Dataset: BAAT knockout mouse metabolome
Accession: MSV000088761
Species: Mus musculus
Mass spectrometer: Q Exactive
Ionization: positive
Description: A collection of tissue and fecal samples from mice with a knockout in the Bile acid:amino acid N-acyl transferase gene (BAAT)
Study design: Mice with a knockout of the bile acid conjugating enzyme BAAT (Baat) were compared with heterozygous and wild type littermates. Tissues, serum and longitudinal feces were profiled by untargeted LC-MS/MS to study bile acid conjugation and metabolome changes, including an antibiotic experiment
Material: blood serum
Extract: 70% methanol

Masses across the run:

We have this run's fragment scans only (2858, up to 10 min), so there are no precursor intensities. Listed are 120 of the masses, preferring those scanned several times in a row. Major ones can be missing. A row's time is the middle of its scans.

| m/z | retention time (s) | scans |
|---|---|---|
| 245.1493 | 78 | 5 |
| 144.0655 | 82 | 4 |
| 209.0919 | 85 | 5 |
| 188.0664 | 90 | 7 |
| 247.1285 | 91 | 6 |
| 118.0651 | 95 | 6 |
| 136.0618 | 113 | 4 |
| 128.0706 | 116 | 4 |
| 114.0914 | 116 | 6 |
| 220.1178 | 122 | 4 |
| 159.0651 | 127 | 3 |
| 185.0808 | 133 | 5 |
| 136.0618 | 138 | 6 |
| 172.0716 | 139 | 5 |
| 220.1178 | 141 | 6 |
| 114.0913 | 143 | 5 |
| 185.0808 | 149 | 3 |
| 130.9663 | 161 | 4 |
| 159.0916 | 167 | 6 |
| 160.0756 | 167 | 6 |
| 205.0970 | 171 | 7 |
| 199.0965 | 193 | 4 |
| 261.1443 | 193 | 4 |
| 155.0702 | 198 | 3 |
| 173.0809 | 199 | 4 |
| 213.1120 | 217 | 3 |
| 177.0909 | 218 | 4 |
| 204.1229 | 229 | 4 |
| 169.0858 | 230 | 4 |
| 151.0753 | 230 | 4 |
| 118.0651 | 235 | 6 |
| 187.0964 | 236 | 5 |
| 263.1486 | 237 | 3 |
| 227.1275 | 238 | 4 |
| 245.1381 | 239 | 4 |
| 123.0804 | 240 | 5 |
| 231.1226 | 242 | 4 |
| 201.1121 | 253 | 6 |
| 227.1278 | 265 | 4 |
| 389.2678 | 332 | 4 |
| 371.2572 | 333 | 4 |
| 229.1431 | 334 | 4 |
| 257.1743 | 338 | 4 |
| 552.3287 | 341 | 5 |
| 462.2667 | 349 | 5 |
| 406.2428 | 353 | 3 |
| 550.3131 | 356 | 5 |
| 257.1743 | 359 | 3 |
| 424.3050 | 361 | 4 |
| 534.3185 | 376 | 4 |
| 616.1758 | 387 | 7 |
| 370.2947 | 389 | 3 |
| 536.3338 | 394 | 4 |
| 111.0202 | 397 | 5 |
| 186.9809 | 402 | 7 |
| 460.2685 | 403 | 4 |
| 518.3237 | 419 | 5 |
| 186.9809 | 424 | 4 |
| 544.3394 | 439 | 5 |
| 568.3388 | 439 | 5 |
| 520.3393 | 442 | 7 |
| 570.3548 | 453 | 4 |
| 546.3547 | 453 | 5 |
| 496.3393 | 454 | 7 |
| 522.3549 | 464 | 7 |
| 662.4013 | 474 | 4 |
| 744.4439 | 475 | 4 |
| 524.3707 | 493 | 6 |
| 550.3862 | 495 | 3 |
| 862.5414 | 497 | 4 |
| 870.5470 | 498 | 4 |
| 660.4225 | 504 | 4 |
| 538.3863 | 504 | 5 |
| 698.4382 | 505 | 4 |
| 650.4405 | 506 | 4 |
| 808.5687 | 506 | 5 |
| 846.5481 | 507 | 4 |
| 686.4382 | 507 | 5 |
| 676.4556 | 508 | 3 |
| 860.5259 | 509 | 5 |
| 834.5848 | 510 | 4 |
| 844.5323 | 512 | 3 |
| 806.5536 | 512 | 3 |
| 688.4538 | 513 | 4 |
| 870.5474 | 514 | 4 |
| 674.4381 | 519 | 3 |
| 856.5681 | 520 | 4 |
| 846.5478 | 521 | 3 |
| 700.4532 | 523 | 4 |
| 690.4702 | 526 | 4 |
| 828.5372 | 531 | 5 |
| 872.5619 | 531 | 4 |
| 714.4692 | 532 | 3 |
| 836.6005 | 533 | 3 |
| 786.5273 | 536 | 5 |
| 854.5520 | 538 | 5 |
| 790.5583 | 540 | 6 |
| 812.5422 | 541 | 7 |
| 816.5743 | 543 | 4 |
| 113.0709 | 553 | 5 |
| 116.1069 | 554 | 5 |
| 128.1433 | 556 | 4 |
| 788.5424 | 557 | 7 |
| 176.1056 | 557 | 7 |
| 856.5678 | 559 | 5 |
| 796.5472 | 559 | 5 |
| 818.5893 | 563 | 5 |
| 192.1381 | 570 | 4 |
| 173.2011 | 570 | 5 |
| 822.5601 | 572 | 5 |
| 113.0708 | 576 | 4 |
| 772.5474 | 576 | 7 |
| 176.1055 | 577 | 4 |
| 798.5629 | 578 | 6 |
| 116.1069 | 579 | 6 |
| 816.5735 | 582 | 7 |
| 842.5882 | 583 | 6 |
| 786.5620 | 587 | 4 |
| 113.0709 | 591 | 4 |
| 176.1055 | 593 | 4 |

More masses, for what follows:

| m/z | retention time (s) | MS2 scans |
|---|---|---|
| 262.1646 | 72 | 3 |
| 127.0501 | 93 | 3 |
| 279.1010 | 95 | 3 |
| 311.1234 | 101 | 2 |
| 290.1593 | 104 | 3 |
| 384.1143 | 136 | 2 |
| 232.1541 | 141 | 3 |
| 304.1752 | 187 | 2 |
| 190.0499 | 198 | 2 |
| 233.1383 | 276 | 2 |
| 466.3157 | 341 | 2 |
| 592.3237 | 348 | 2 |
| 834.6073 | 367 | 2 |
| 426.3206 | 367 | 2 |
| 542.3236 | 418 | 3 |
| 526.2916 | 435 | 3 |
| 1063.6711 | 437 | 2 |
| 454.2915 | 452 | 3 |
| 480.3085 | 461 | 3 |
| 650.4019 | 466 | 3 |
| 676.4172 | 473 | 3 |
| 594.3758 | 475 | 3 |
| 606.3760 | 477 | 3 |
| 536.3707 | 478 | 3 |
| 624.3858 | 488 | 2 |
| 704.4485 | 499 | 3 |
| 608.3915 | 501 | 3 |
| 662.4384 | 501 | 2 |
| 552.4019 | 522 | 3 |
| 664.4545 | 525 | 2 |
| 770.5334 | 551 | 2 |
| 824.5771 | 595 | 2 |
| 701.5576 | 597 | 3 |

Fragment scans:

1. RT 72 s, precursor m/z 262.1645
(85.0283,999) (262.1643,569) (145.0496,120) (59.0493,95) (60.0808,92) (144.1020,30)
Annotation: Fragments are those of a acylcarnitine. Mass fits CAR 5:0;O, C12H23NO5, as [M+H]+.

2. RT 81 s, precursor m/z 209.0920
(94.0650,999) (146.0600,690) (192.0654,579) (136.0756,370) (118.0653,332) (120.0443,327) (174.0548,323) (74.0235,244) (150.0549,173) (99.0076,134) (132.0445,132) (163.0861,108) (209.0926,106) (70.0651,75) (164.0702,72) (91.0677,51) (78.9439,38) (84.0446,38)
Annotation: Fragments: 192.0654 C10H10NO3+, 146.0600 C9H8NO+, 136.0756 C8H10NO+, 120.0443 C7H6NO+, 118.0653 C8H8N+, 94.0650 C6H8N+. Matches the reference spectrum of Kynurenine. Formula C10H12N2O3, ion [M+H]+, structure Nc1ccccc1C(=O)CC(N)C(=O)O. Belongs to Organic oxygen compounds / Organooxygen compounds.

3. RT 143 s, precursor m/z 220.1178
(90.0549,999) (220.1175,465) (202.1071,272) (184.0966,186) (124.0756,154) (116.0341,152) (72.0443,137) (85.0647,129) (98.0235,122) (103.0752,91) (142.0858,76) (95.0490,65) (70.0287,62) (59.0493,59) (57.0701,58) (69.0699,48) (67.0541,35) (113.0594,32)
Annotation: Assigned ions: 202.1071 C9H16NO4+, 184.0966 C9H14NO3+, 90.0549 C3H8NO2+. Putatively pantothenic acid (C9H17NO5, [M+H]+): CC(C)(CO)C(O)C(=O)NCCC(=O)O. Belongs to Organooxygen compounds.

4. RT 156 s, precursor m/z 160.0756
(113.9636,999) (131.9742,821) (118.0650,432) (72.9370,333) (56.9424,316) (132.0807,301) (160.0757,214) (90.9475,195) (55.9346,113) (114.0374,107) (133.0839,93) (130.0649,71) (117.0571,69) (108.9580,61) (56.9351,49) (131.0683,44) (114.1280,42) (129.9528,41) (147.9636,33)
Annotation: Assigned product ions: 132.0807 C9H10N+, 130.0649 C9H8N+, 118.0650 C8H8N+. [M+H]+ of C10H9NO, probably Indole-3-acetaldehyde, O=CCc1c[nH]c2ccccc12. Much of the strong signal is not assigned to this ion.

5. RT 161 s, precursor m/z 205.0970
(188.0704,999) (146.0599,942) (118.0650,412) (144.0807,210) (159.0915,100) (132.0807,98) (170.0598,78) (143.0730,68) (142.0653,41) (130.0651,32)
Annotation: Putatively Tryptophan (C11H12N2O2, [M+H]+): NC(Cc1c[nH]c2ccccc12)C(=O)O No standard was run, so an isomer is possible. Class: Indoles and derivatives.

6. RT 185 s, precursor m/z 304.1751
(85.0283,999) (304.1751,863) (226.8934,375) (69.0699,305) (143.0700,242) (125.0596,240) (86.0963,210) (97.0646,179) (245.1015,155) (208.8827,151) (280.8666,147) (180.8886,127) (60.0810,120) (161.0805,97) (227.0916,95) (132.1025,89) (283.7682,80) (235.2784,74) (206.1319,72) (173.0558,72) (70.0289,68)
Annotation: Fragment formulas: 143.0700 C7H11O3+, 125.0596 C7H9O2+, 85.0283 C4H5O2+, 69.0699 C5H9+. acylcarnitine; CAR 7:1;O2; C14H25NO6; [M+H]+.

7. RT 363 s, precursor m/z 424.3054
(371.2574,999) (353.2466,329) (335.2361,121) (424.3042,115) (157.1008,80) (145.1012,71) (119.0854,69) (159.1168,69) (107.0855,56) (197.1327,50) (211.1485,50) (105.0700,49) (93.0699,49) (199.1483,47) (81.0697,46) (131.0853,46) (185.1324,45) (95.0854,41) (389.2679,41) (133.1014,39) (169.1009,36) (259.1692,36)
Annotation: Putatively 3-Dehydrocholic acid (C24H38O5, [M+NH4]+): CC(CCC(=O)O)C1CCC2C3C(O)CC4CC(=O)CCC4(C)C3CC(O)C12C. (Steroids and steroid derivatives)

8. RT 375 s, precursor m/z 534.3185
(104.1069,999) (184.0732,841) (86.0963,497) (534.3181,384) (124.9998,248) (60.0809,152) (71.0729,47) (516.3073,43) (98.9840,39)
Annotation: Fragments: 184.0732 C5H15NO4P+, 104.1069 C5H14NO+. Likely the lipid PC 18:2 (C26H48NO8P, [M+H]+).

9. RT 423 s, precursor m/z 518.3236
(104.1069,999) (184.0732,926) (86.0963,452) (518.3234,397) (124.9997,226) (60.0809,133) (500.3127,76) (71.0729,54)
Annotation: Lipid: LPC 18:3 (C26H48NO7P, [M+H]+).

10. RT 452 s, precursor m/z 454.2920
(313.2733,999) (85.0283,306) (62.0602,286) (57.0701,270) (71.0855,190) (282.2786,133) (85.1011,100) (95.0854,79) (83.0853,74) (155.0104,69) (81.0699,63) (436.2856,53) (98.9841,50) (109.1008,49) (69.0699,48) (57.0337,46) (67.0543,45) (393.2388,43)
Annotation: Assigned product ions: 313.2733 C19H37O3+, 85.0283 C4H5O2+. Level 3: LPE 16:0 | C21H44NO7P | [M+H]+.

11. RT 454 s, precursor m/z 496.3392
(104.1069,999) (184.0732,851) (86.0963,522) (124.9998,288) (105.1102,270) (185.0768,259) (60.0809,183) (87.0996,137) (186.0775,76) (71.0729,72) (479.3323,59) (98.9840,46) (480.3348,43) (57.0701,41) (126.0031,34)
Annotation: Fragment formulas: 184.0732 C5H15NO4P+, 124.9998 C2H6O4P+, 104.1069 C5H14NO+, 98.9840 H4O4P+, 86.0963 C5H12N+, 60.0809 C3H10N+. lysophosphatidylcholine; LPC 16:0; C24H50NO7P; [M+H]+.

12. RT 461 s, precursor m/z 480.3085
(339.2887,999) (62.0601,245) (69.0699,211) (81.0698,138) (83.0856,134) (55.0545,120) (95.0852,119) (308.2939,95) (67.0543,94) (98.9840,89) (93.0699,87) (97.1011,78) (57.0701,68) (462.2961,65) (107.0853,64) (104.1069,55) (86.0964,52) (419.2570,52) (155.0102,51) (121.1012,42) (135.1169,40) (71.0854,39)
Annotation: Assigned ions: 339.2887 C21H39O3+, 69.0699 C5H9+, 62.0601 C2H8NO+. LPE 18:1, C23H46NO7P, [M+H]+; lysophosphatidylethanolamine by its class-specific fragments.

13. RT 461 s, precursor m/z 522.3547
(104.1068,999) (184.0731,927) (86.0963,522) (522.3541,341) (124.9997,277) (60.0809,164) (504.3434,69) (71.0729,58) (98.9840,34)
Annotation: Assigned ions: 184.0731 C5H15NO4P+, 104.1068 C5H14NO+, 86.0963 C5H12N+. Lipid: LPC 18:1 (C26H52NO7P, [M+H]+).

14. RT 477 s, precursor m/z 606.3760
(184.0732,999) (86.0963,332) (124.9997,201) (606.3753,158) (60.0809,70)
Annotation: Assigned ions: 184.0732 C5H15NO4P+, 124.9997 C2H6O4P+, 86.0963 C5H12N+, 60.0809 C3H10N+. A weak lead: PC 22:2;O, C30H56NO9P, [M+H]+.

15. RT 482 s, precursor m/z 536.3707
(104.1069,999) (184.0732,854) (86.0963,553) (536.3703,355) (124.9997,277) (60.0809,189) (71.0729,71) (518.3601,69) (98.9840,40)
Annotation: Fragments: 184.0732 C5H15NO4P+, 104.1069 C5H14NO+. Lipid: LPC 19:1 (C27H54NO7P, [M+H]+).

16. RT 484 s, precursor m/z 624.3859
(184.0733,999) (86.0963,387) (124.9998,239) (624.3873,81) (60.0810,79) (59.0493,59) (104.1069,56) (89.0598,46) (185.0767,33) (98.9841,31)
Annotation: A weak lead: PC 22:1;O2, C30H58NO10P, [M+H]+.

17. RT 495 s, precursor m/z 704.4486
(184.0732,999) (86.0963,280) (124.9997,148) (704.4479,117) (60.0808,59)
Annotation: Peaks explained: 184.0732 C5H15NO4P+, 124.9997 C2H6O4P+, 86.0963 C5H12N+. A weak lead: PC 28:3;O2, C36H66NO10P, [M+H]+.

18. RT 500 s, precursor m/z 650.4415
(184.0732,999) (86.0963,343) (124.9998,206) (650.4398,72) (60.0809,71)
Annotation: Fragments: 184.0732 C5H15NO4P+, 124.9998 C2H6O4P+, 86.0963 C5H12N+, 60.0809 C3H10N+. Likely the lipid PC 25:1;O (C33H65NO9P, [M]+).

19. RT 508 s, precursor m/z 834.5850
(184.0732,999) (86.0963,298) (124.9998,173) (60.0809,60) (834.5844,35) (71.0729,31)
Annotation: A weak lead: PC 36:2;O3, C44H84NO11P, [M+H]+.

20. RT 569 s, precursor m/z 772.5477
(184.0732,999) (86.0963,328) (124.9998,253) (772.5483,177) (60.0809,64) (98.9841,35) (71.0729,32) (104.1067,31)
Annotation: Likely the lipid PC 34:3;O (C42H78NO9P, [M+H]+).

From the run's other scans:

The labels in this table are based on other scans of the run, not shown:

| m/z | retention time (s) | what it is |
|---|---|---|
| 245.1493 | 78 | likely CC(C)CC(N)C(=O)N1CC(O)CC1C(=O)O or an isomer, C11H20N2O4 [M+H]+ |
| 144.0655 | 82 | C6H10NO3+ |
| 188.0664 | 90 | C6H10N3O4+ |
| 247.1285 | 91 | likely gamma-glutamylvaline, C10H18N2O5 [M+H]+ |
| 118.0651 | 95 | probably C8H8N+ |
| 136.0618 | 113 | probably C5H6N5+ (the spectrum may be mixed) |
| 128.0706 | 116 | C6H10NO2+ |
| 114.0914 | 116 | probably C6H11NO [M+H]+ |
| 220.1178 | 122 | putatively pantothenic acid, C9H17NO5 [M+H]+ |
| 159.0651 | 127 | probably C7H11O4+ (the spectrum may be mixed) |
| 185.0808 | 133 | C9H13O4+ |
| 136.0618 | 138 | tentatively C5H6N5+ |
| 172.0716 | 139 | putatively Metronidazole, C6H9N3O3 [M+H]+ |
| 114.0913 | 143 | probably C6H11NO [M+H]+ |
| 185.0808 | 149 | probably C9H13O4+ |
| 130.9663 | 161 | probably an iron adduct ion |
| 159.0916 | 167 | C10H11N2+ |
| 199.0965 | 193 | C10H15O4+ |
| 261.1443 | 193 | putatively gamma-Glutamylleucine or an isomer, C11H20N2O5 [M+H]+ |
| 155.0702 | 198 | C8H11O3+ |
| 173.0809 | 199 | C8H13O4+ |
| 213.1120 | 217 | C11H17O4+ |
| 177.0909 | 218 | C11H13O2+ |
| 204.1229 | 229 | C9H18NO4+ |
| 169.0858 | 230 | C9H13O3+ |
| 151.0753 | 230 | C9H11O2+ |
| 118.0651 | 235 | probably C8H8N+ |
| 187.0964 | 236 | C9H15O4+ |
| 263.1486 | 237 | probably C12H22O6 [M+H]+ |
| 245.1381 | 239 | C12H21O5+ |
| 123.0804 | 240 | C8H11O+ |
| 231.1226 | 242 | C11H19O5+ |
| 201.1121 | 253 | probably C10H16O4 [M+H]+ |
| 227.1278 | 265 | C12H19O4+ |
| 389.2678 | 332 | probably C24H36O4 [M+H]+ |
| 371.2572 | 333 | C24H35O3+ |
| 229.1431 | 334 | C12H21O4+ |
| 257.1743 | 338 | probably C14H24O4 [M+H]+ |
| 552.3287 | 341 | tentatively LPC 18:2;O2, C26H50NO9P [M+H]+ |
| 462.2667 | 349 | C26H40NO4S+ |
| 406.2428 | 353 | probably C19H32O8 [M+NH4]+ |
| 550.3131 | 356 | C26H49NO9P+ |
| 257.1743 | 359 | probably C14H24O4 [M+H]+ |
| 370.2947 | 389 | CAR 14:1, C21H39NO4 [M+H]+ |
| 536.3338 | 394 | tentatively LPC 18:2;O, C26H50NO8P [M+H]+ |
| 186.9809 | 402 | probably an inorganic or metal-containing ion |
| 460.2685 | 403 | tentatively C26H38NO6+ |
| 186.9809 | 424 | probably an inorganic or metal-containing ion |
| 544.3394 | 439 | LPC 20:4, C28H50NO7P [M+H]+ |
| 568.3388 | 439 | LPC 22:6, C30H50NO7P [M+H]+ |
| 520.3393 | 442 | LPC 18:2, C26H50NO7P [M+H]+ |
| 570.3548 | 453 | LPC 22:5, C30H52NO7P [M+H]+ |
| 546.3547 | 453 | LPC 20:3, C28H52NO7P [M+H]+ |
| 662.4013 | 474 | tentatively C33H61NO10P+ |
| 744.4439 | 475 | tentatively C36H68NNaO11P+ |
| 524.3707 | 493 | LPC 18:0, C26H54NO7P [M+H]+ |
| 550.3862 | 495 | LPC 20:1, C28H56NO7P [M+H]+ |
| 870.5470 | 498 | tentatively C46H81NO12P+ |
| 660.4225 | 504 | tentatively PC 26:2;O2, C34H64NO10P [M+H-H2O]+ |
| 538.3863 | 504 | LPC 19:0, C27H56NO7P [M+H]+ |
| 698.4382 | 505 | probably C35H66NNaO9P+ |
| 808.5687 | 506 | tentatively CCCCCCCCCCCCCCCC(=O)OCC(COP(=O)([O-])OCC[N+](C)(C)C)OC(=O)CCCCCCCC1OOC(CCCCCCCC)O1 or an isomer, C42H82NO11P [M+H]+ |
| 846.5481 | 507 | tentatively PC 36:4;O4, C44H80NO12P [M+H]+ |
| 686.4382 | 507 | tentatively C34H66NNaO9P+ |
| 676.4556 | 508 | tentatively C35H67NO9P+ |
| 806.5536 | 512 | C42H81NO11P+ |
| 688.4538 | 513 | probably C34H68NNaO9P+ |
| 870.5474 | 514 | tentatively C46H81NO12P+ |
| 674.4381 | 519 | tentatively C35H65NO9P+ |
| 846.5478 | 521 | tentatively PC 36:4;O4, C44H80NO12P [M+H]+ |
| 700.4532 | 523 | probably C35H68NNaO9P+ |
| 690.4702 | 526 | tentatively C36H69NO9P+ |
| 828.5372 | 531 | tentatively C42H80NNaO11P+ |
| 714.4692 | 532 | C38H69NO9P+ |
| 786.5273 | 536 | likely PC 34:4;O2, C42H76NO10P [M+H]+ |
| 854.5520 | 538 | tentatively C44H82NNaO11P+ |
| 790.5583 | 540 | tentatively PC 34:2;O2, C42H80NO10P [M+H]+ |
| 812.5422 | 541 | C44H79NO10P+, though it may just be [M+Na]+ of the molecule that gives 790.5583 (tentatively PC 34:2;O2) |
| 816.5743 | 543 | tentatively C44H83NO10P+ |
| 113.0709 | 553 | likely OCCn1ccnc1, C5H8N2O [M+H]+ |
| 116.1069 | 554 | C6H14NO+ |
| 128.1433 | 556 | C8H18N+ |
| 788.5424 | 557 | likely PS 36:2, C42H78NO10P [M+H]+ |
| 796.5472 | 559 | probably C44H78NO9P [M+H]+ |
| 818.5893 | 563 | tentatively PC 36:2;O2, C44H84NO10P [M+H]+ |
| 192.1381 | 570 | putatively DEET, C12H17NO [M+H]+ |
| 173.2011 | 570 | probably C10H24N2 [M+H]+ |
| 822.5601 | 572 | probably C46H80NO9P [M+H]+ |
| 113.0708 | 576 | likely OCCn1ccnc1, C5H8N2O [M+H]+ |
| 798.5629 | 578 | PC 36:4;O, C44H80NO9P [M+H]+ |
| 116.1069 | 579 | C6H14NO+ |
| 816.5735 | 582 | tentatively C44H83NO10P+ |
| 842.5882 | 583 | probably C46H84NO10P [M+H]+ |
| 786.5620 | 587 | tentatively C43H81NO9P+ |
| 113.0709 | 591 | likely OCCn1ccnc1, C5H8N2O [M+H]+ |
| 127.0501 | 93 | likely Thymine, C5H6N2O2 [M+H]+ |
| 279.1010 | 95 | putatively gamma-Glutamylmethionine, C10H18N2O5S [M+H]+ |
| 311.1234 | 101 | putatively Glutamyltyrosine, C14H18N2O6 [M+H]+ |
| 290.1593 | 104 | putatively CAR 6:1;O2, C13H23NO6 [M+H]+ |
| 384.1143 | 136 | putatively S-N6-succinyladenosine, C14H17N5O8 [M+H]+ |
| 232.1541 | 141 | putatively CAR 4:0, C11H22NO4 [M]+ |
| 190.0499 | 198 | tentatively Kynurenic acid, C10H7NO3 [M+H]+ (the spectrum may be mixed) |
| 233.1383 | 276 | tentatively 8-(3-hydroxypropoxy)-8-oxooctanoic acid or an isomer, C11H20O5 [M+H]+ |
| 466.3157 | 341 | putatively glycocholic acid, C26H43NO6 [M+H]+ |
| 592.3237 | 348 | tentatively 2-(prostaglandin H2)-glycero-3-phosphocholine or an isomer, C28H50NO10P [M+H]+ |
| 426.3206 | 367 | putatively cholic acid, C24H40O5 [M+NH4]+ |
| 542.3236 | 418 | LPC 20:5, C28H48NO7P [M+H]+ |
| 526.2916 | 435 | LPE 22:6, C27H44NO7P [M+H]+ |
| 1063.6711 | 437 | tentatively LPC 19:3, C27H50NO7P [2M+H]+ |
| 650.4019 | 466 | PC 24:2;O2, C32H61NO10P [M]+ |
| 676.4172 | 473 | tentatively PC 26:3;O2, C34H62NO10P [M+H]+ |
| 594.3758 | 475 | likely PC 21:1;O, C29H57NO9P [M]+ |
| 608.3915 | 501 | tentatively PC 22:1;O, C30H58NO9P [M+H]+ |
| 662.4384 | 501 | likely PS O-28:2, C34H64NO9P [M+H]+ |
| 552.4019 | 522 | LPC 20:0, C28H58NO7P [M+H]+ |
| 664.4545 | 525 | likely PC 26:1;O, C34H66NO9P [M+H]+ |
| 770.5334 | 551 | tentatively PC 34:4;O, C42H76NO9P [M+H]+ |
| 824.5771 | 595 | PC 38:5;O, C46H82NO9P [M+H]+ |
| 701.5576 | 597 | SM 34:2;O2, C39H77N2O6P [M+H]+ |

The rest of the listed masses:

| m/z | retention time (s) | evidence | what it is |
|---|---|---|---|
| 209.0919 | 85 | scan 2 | putatively Kynurenine, C10H12N2O3 [M+H]+ |
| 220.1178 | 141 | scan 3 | putatively pantothenic acid, C9H17NO5 [M+H]+ |
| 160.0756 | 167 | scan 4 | likely Indole-3-acetaldehyde, C10H9NO [M+H]+ (the spectrum may be mixed) |
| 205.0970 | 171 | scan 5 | putatively Tryptophan, C11H12N2O2 [M+H]+ |
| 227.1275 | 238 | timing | probably [M+H-2H2O]+ of the molecule that gives 263.1486 (C12H22O6) |
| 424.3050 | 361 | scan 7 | putatively 3-Dehydrocholic acid, C24H38O5 [M+NH4]+ |
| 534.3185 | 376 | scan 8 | likely PC 18:2, C26H48NO8P [M+H]+ |
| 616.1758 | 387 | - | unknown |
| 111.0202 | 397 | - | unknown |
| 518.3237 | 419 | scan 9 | LPC 18:3, C26H48NO7P [M+H]+ |
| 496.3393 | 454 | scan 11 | LPC 16:0, C24H50NO7P [M+H]+ |
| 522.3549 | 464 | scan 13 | LPC 18:1, C26H52NO7P [M+H]+ |
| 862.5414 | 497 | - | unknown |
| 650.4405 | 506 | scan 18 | likely PC 25:1;O, C33H65NO9P [M]+ |
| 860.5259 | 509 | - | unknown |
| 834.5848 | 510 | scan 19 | tentatively PC 36:2;O3, C44H84NO11P [M+H]+ |
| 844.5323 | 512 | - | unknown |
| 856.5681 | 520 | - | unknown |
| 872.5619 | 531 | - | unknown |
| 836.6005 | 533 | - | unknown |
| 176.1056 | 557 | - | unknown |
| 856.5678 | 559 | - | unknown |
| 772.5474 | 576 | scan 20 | likely PC 34:3;O, C42H78NO9P [M+H]+ |
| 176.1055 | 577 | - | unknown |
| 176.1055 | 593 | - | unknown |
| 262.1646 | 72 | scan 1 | CAR 5:0;O, C12H23NO5 [M+H]+ |
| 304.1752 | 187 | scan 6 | CAR 7:1;O2, C14H25NO6 [M+H]+ |
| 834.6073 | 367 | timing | probably [2M+NH4]+ of the molecule that gives 426.3206 (putatively cholic acid) |
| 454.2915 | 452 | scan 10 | LPE 16:0, C21H44NO7P [M+H]+ |
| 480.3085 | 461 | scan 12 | LPE 18:1, C23H46NO7P [M+H]+ |
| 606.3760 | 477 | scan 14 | tentatively PC 22:2;O, C30H56NO9P [M+H]+ |
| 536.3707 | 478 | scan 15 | LPC 19:1, C27H54NO7P [M+H]+ |
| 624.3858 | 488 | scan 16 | tentatively PC 22:1;O2, C30H58NO10P [M+H]+ |
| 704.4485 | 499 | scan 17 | tentatively PC 28:3;O2, C36H66NO10P [M+H]+ |

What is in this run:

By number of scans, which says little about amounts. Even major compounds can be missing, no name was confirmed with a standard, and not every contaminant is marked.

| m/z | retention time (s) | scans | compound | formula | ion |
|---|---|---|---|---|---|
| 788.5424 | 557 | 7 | likely PS 36:2 | C42H78NO10P | [M+H]+ |
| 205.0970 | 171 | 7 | putatively Tryptophan | C11H12N2O2 | [M+H]+ |
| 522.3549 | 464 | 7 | LPC 18:1 | C26H52NO7P | [M+H]+ |
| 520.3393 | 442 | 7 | LPC 18:2 | C26H50NO7P | [M+H]+ |
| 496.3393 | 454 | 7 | LPC 16:0 | C24H50NO7P | [M+H]+ |
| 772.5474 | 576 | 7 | likely PC 34:3;O | C42H78NO9P | [M+H]+ |
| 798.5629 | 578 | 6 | PC 36:4;O | C44H80NO9P | [M+H]+ |
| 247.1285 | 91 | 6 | likely gamma-glutamylvaline | C10H18N2O5 | [M+H]+ |
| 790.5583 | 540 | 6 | tentatively PC 34:2;O2 | C42H80NO10P | [M+H]+ |
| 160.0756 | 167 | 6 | likely Indole-3-acetaldehyde (the spectrum may be mixed) | C10H9NO | [M+H]+ |
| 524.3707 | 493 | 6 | LPC 18:0 | C26H54NO7P | [M+H]+ |
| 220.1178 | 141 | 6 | putatively pantothenic acid | C9H17NO5 | [M+H]+ |
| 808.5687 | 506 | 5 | tentatively CCCCCCCCCCCCCCCC(=O)OCC(COP(=O)([O-])OCC[N+](C)(C)C)OC(=O)CCCCCCCC1OOC(CCCCCCCC)O1 or an isomer | C42H82NO11P | [M+H]+ |
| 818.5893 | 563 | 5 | tentatively PC 36:2;O2 | C44H84NO10P | [M+H]+ |
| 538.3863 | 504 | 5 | LPC 19:0 | C27H56NO7P | [M+H]+ |
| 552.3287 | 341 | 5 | tentatively LPC 18:2;O2 | C26H50NO9P | [M+H]+ |
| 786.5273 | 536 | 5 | likely PC 34:4;O2 | C42H76NO10P | [M+H]+ |
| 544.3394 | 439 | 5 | LPC 20:4 | C28H50NO7P | [M+H]+ |
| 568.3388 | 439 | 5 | LPC 22:6 | C30H50NO7P | [M+H]+ |
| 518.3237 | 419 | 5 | LPC 18:3 | C26H48NO7P | [M+H]+ |
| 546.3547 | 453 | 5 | LPC 20:3 | C28H52NO7P | [M+H]+ |
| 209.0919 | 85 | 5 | putatively Kynurenine | C10H12N2O3 | [M+H]+ |
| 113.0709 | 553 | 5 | likely OCCn1ccnc1 | C5H8N2O | [M+H]+ |
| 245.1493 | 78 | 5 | likely CC(C)CC(N)C(=O)N1CC(O)CC1C(=O)O or an isomer | C11H20N2O4 | [M+H]+ |
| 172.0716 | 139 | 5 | putatively Metronidazole | C6H9N3O3 | [M+H]+ |
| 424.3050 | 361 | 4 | putatively 3-Dehydrocholic acid | C24H38O5 | [M+NH4]+ |
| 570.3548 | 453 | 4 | LPC 22:5 | C30H52NO7P | [M+H]+ |
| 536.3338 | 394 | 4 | tentatively LPC 18:2;O | C26H50NO8P | [M+H]+ |
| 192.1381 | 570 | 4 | putatively DEET | C12H17NO | [M+H]+ |
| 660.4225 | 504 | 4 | tentatively PC 26:2;O2 | C34H64NO10P | [M+H-H2O]+ |
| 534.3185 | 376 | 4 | likely PC 18:2 | C26H48NO8P | [M+H]+ |
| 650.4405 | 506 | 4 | likely PC 25:1;O | C33H65NO9P | [M]+ |
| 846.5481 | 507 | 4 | tentatively PC 36:4;O4 | C44H80NO12P | [M+H]+ |
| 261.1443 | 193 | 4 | putatively gamma-Glutamylleucine or an isomer | C11H20N2O5 | [M+H]+ |
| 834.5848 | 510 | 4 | tentatively PC 36:2;O3 | C44H84NO11P | [M+H]+ |
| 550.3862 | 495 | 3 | LPC 20:1 | C28H56NO7P | [M+H]+ |
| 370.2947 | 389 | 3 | CAR 14:1 | C21H39NO4 | [M+H]+ |
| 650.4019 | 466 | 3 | PC 24:2;O2 | C32H61NO10P | [M]+ |
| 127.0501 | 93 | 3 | likely Thymine | C5H6N2O2 | [M+H]+ |
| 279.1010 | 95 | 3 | putatively gamma-Glutamylmethionine | C10H18N2O5S | [M+H]+ |
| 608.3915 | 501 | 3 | tentatively PC 22:1;O | C30H58NO9P | [M+H]+ |
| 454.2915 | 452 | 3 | LPE 16:0 | C21H44NO7P | [M+H]+ |
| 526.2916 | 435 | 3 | LPE 22:6 | C27H44NO7P | [M+H]+ |
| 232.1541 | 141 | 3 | putatively CAR 4:0 | C11H22NO4 | [M]+ |
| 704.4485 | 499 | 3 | tentatively PC 28:3;O2 | C36H66NO10P | [M+H]+ |
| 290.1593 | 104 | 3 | putatively CAR 6:1;O2 | C13H23NO6 | [M+H]+ |
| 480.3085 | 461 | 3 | LPE 18:1 | C23H46NO7P | [M+H]+ |
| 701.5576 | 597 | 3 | SM 34:2;O2 | C39H77N2O6P | [M+H]+ |
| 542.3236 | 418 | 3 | LPC 20:5 | C28H48NO7P | [M+H]+ |
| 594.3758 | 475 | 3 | likely PC 21:1;O | C29H57NO9P | [M]+ |
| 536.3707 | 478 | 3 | LPC 19:1 | C27H54NO7P | [M+H]+ |
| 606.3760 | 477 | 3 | tentatively PC 22:2;O | C30H56NO9P | [M+H]+ |
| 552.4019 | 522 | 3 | LPC 20:0 | C28H58NO7P | [M+H]+ |
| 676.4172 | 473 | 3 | tentatively PC 26:3;O2 | C34H62NO10P | [M+H]+ |
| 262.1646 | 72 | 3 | CAR 5:0;O | C12H23NO5 | [M+H]+ |
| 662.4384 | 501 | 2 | likely PS O-28:2 | C34H64NO9P | [M+H]+ |
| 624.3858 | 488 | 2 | tentatively PC 22:1;O2 | C30H58NO10P | [M+H]+ |
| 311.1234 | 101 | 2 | putatively Glutamyltyrosine | C14H18N2O6 | [M+H]+ |
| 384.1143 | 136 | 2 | putatively S-N6-succinyladenosine | C14H17N5O8 | [M+H]+ |
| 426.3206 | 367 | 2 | putatively cholic acid | C24H40O5 | [M+NH4]+ |
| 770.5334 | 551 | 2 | tentatively PC 34:4;O | C42H76NO9P | [M+H]+ |
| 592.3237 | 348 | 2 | tentatively 2-(prostaglandin H2)-glycero-3-phosphocholine or an isomer | C28H50NO10P | [M+H]+ |
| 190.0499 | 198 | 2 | tentatively Kynurenic acid (the spectrum may be mixed) | C10H7NO3 | [M+H]+ |
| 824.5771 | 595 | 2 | PC 38:5;O | C46H82NO9P | [M+H]+ |
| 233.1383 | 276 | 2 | tentatively 8-(3-hydroxypropoxy)-8-oxooctanoic acid or an isomer | C11H20O5 | [M+H]+ |
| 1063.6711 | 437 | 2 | tentatively LPC 19:3 | C27H50NO7P | [2M+H]+ |
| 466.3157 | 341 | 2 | putatively glycocholic acid | C26H43NO6 | [M+H]+ |
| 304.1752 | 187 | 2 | CAR 7:1;O2 | C14H25NO6 | [M+H]+ |
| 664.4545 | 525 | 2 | likely PC 26:1;O | C34H66NO9P | [M+H]+ |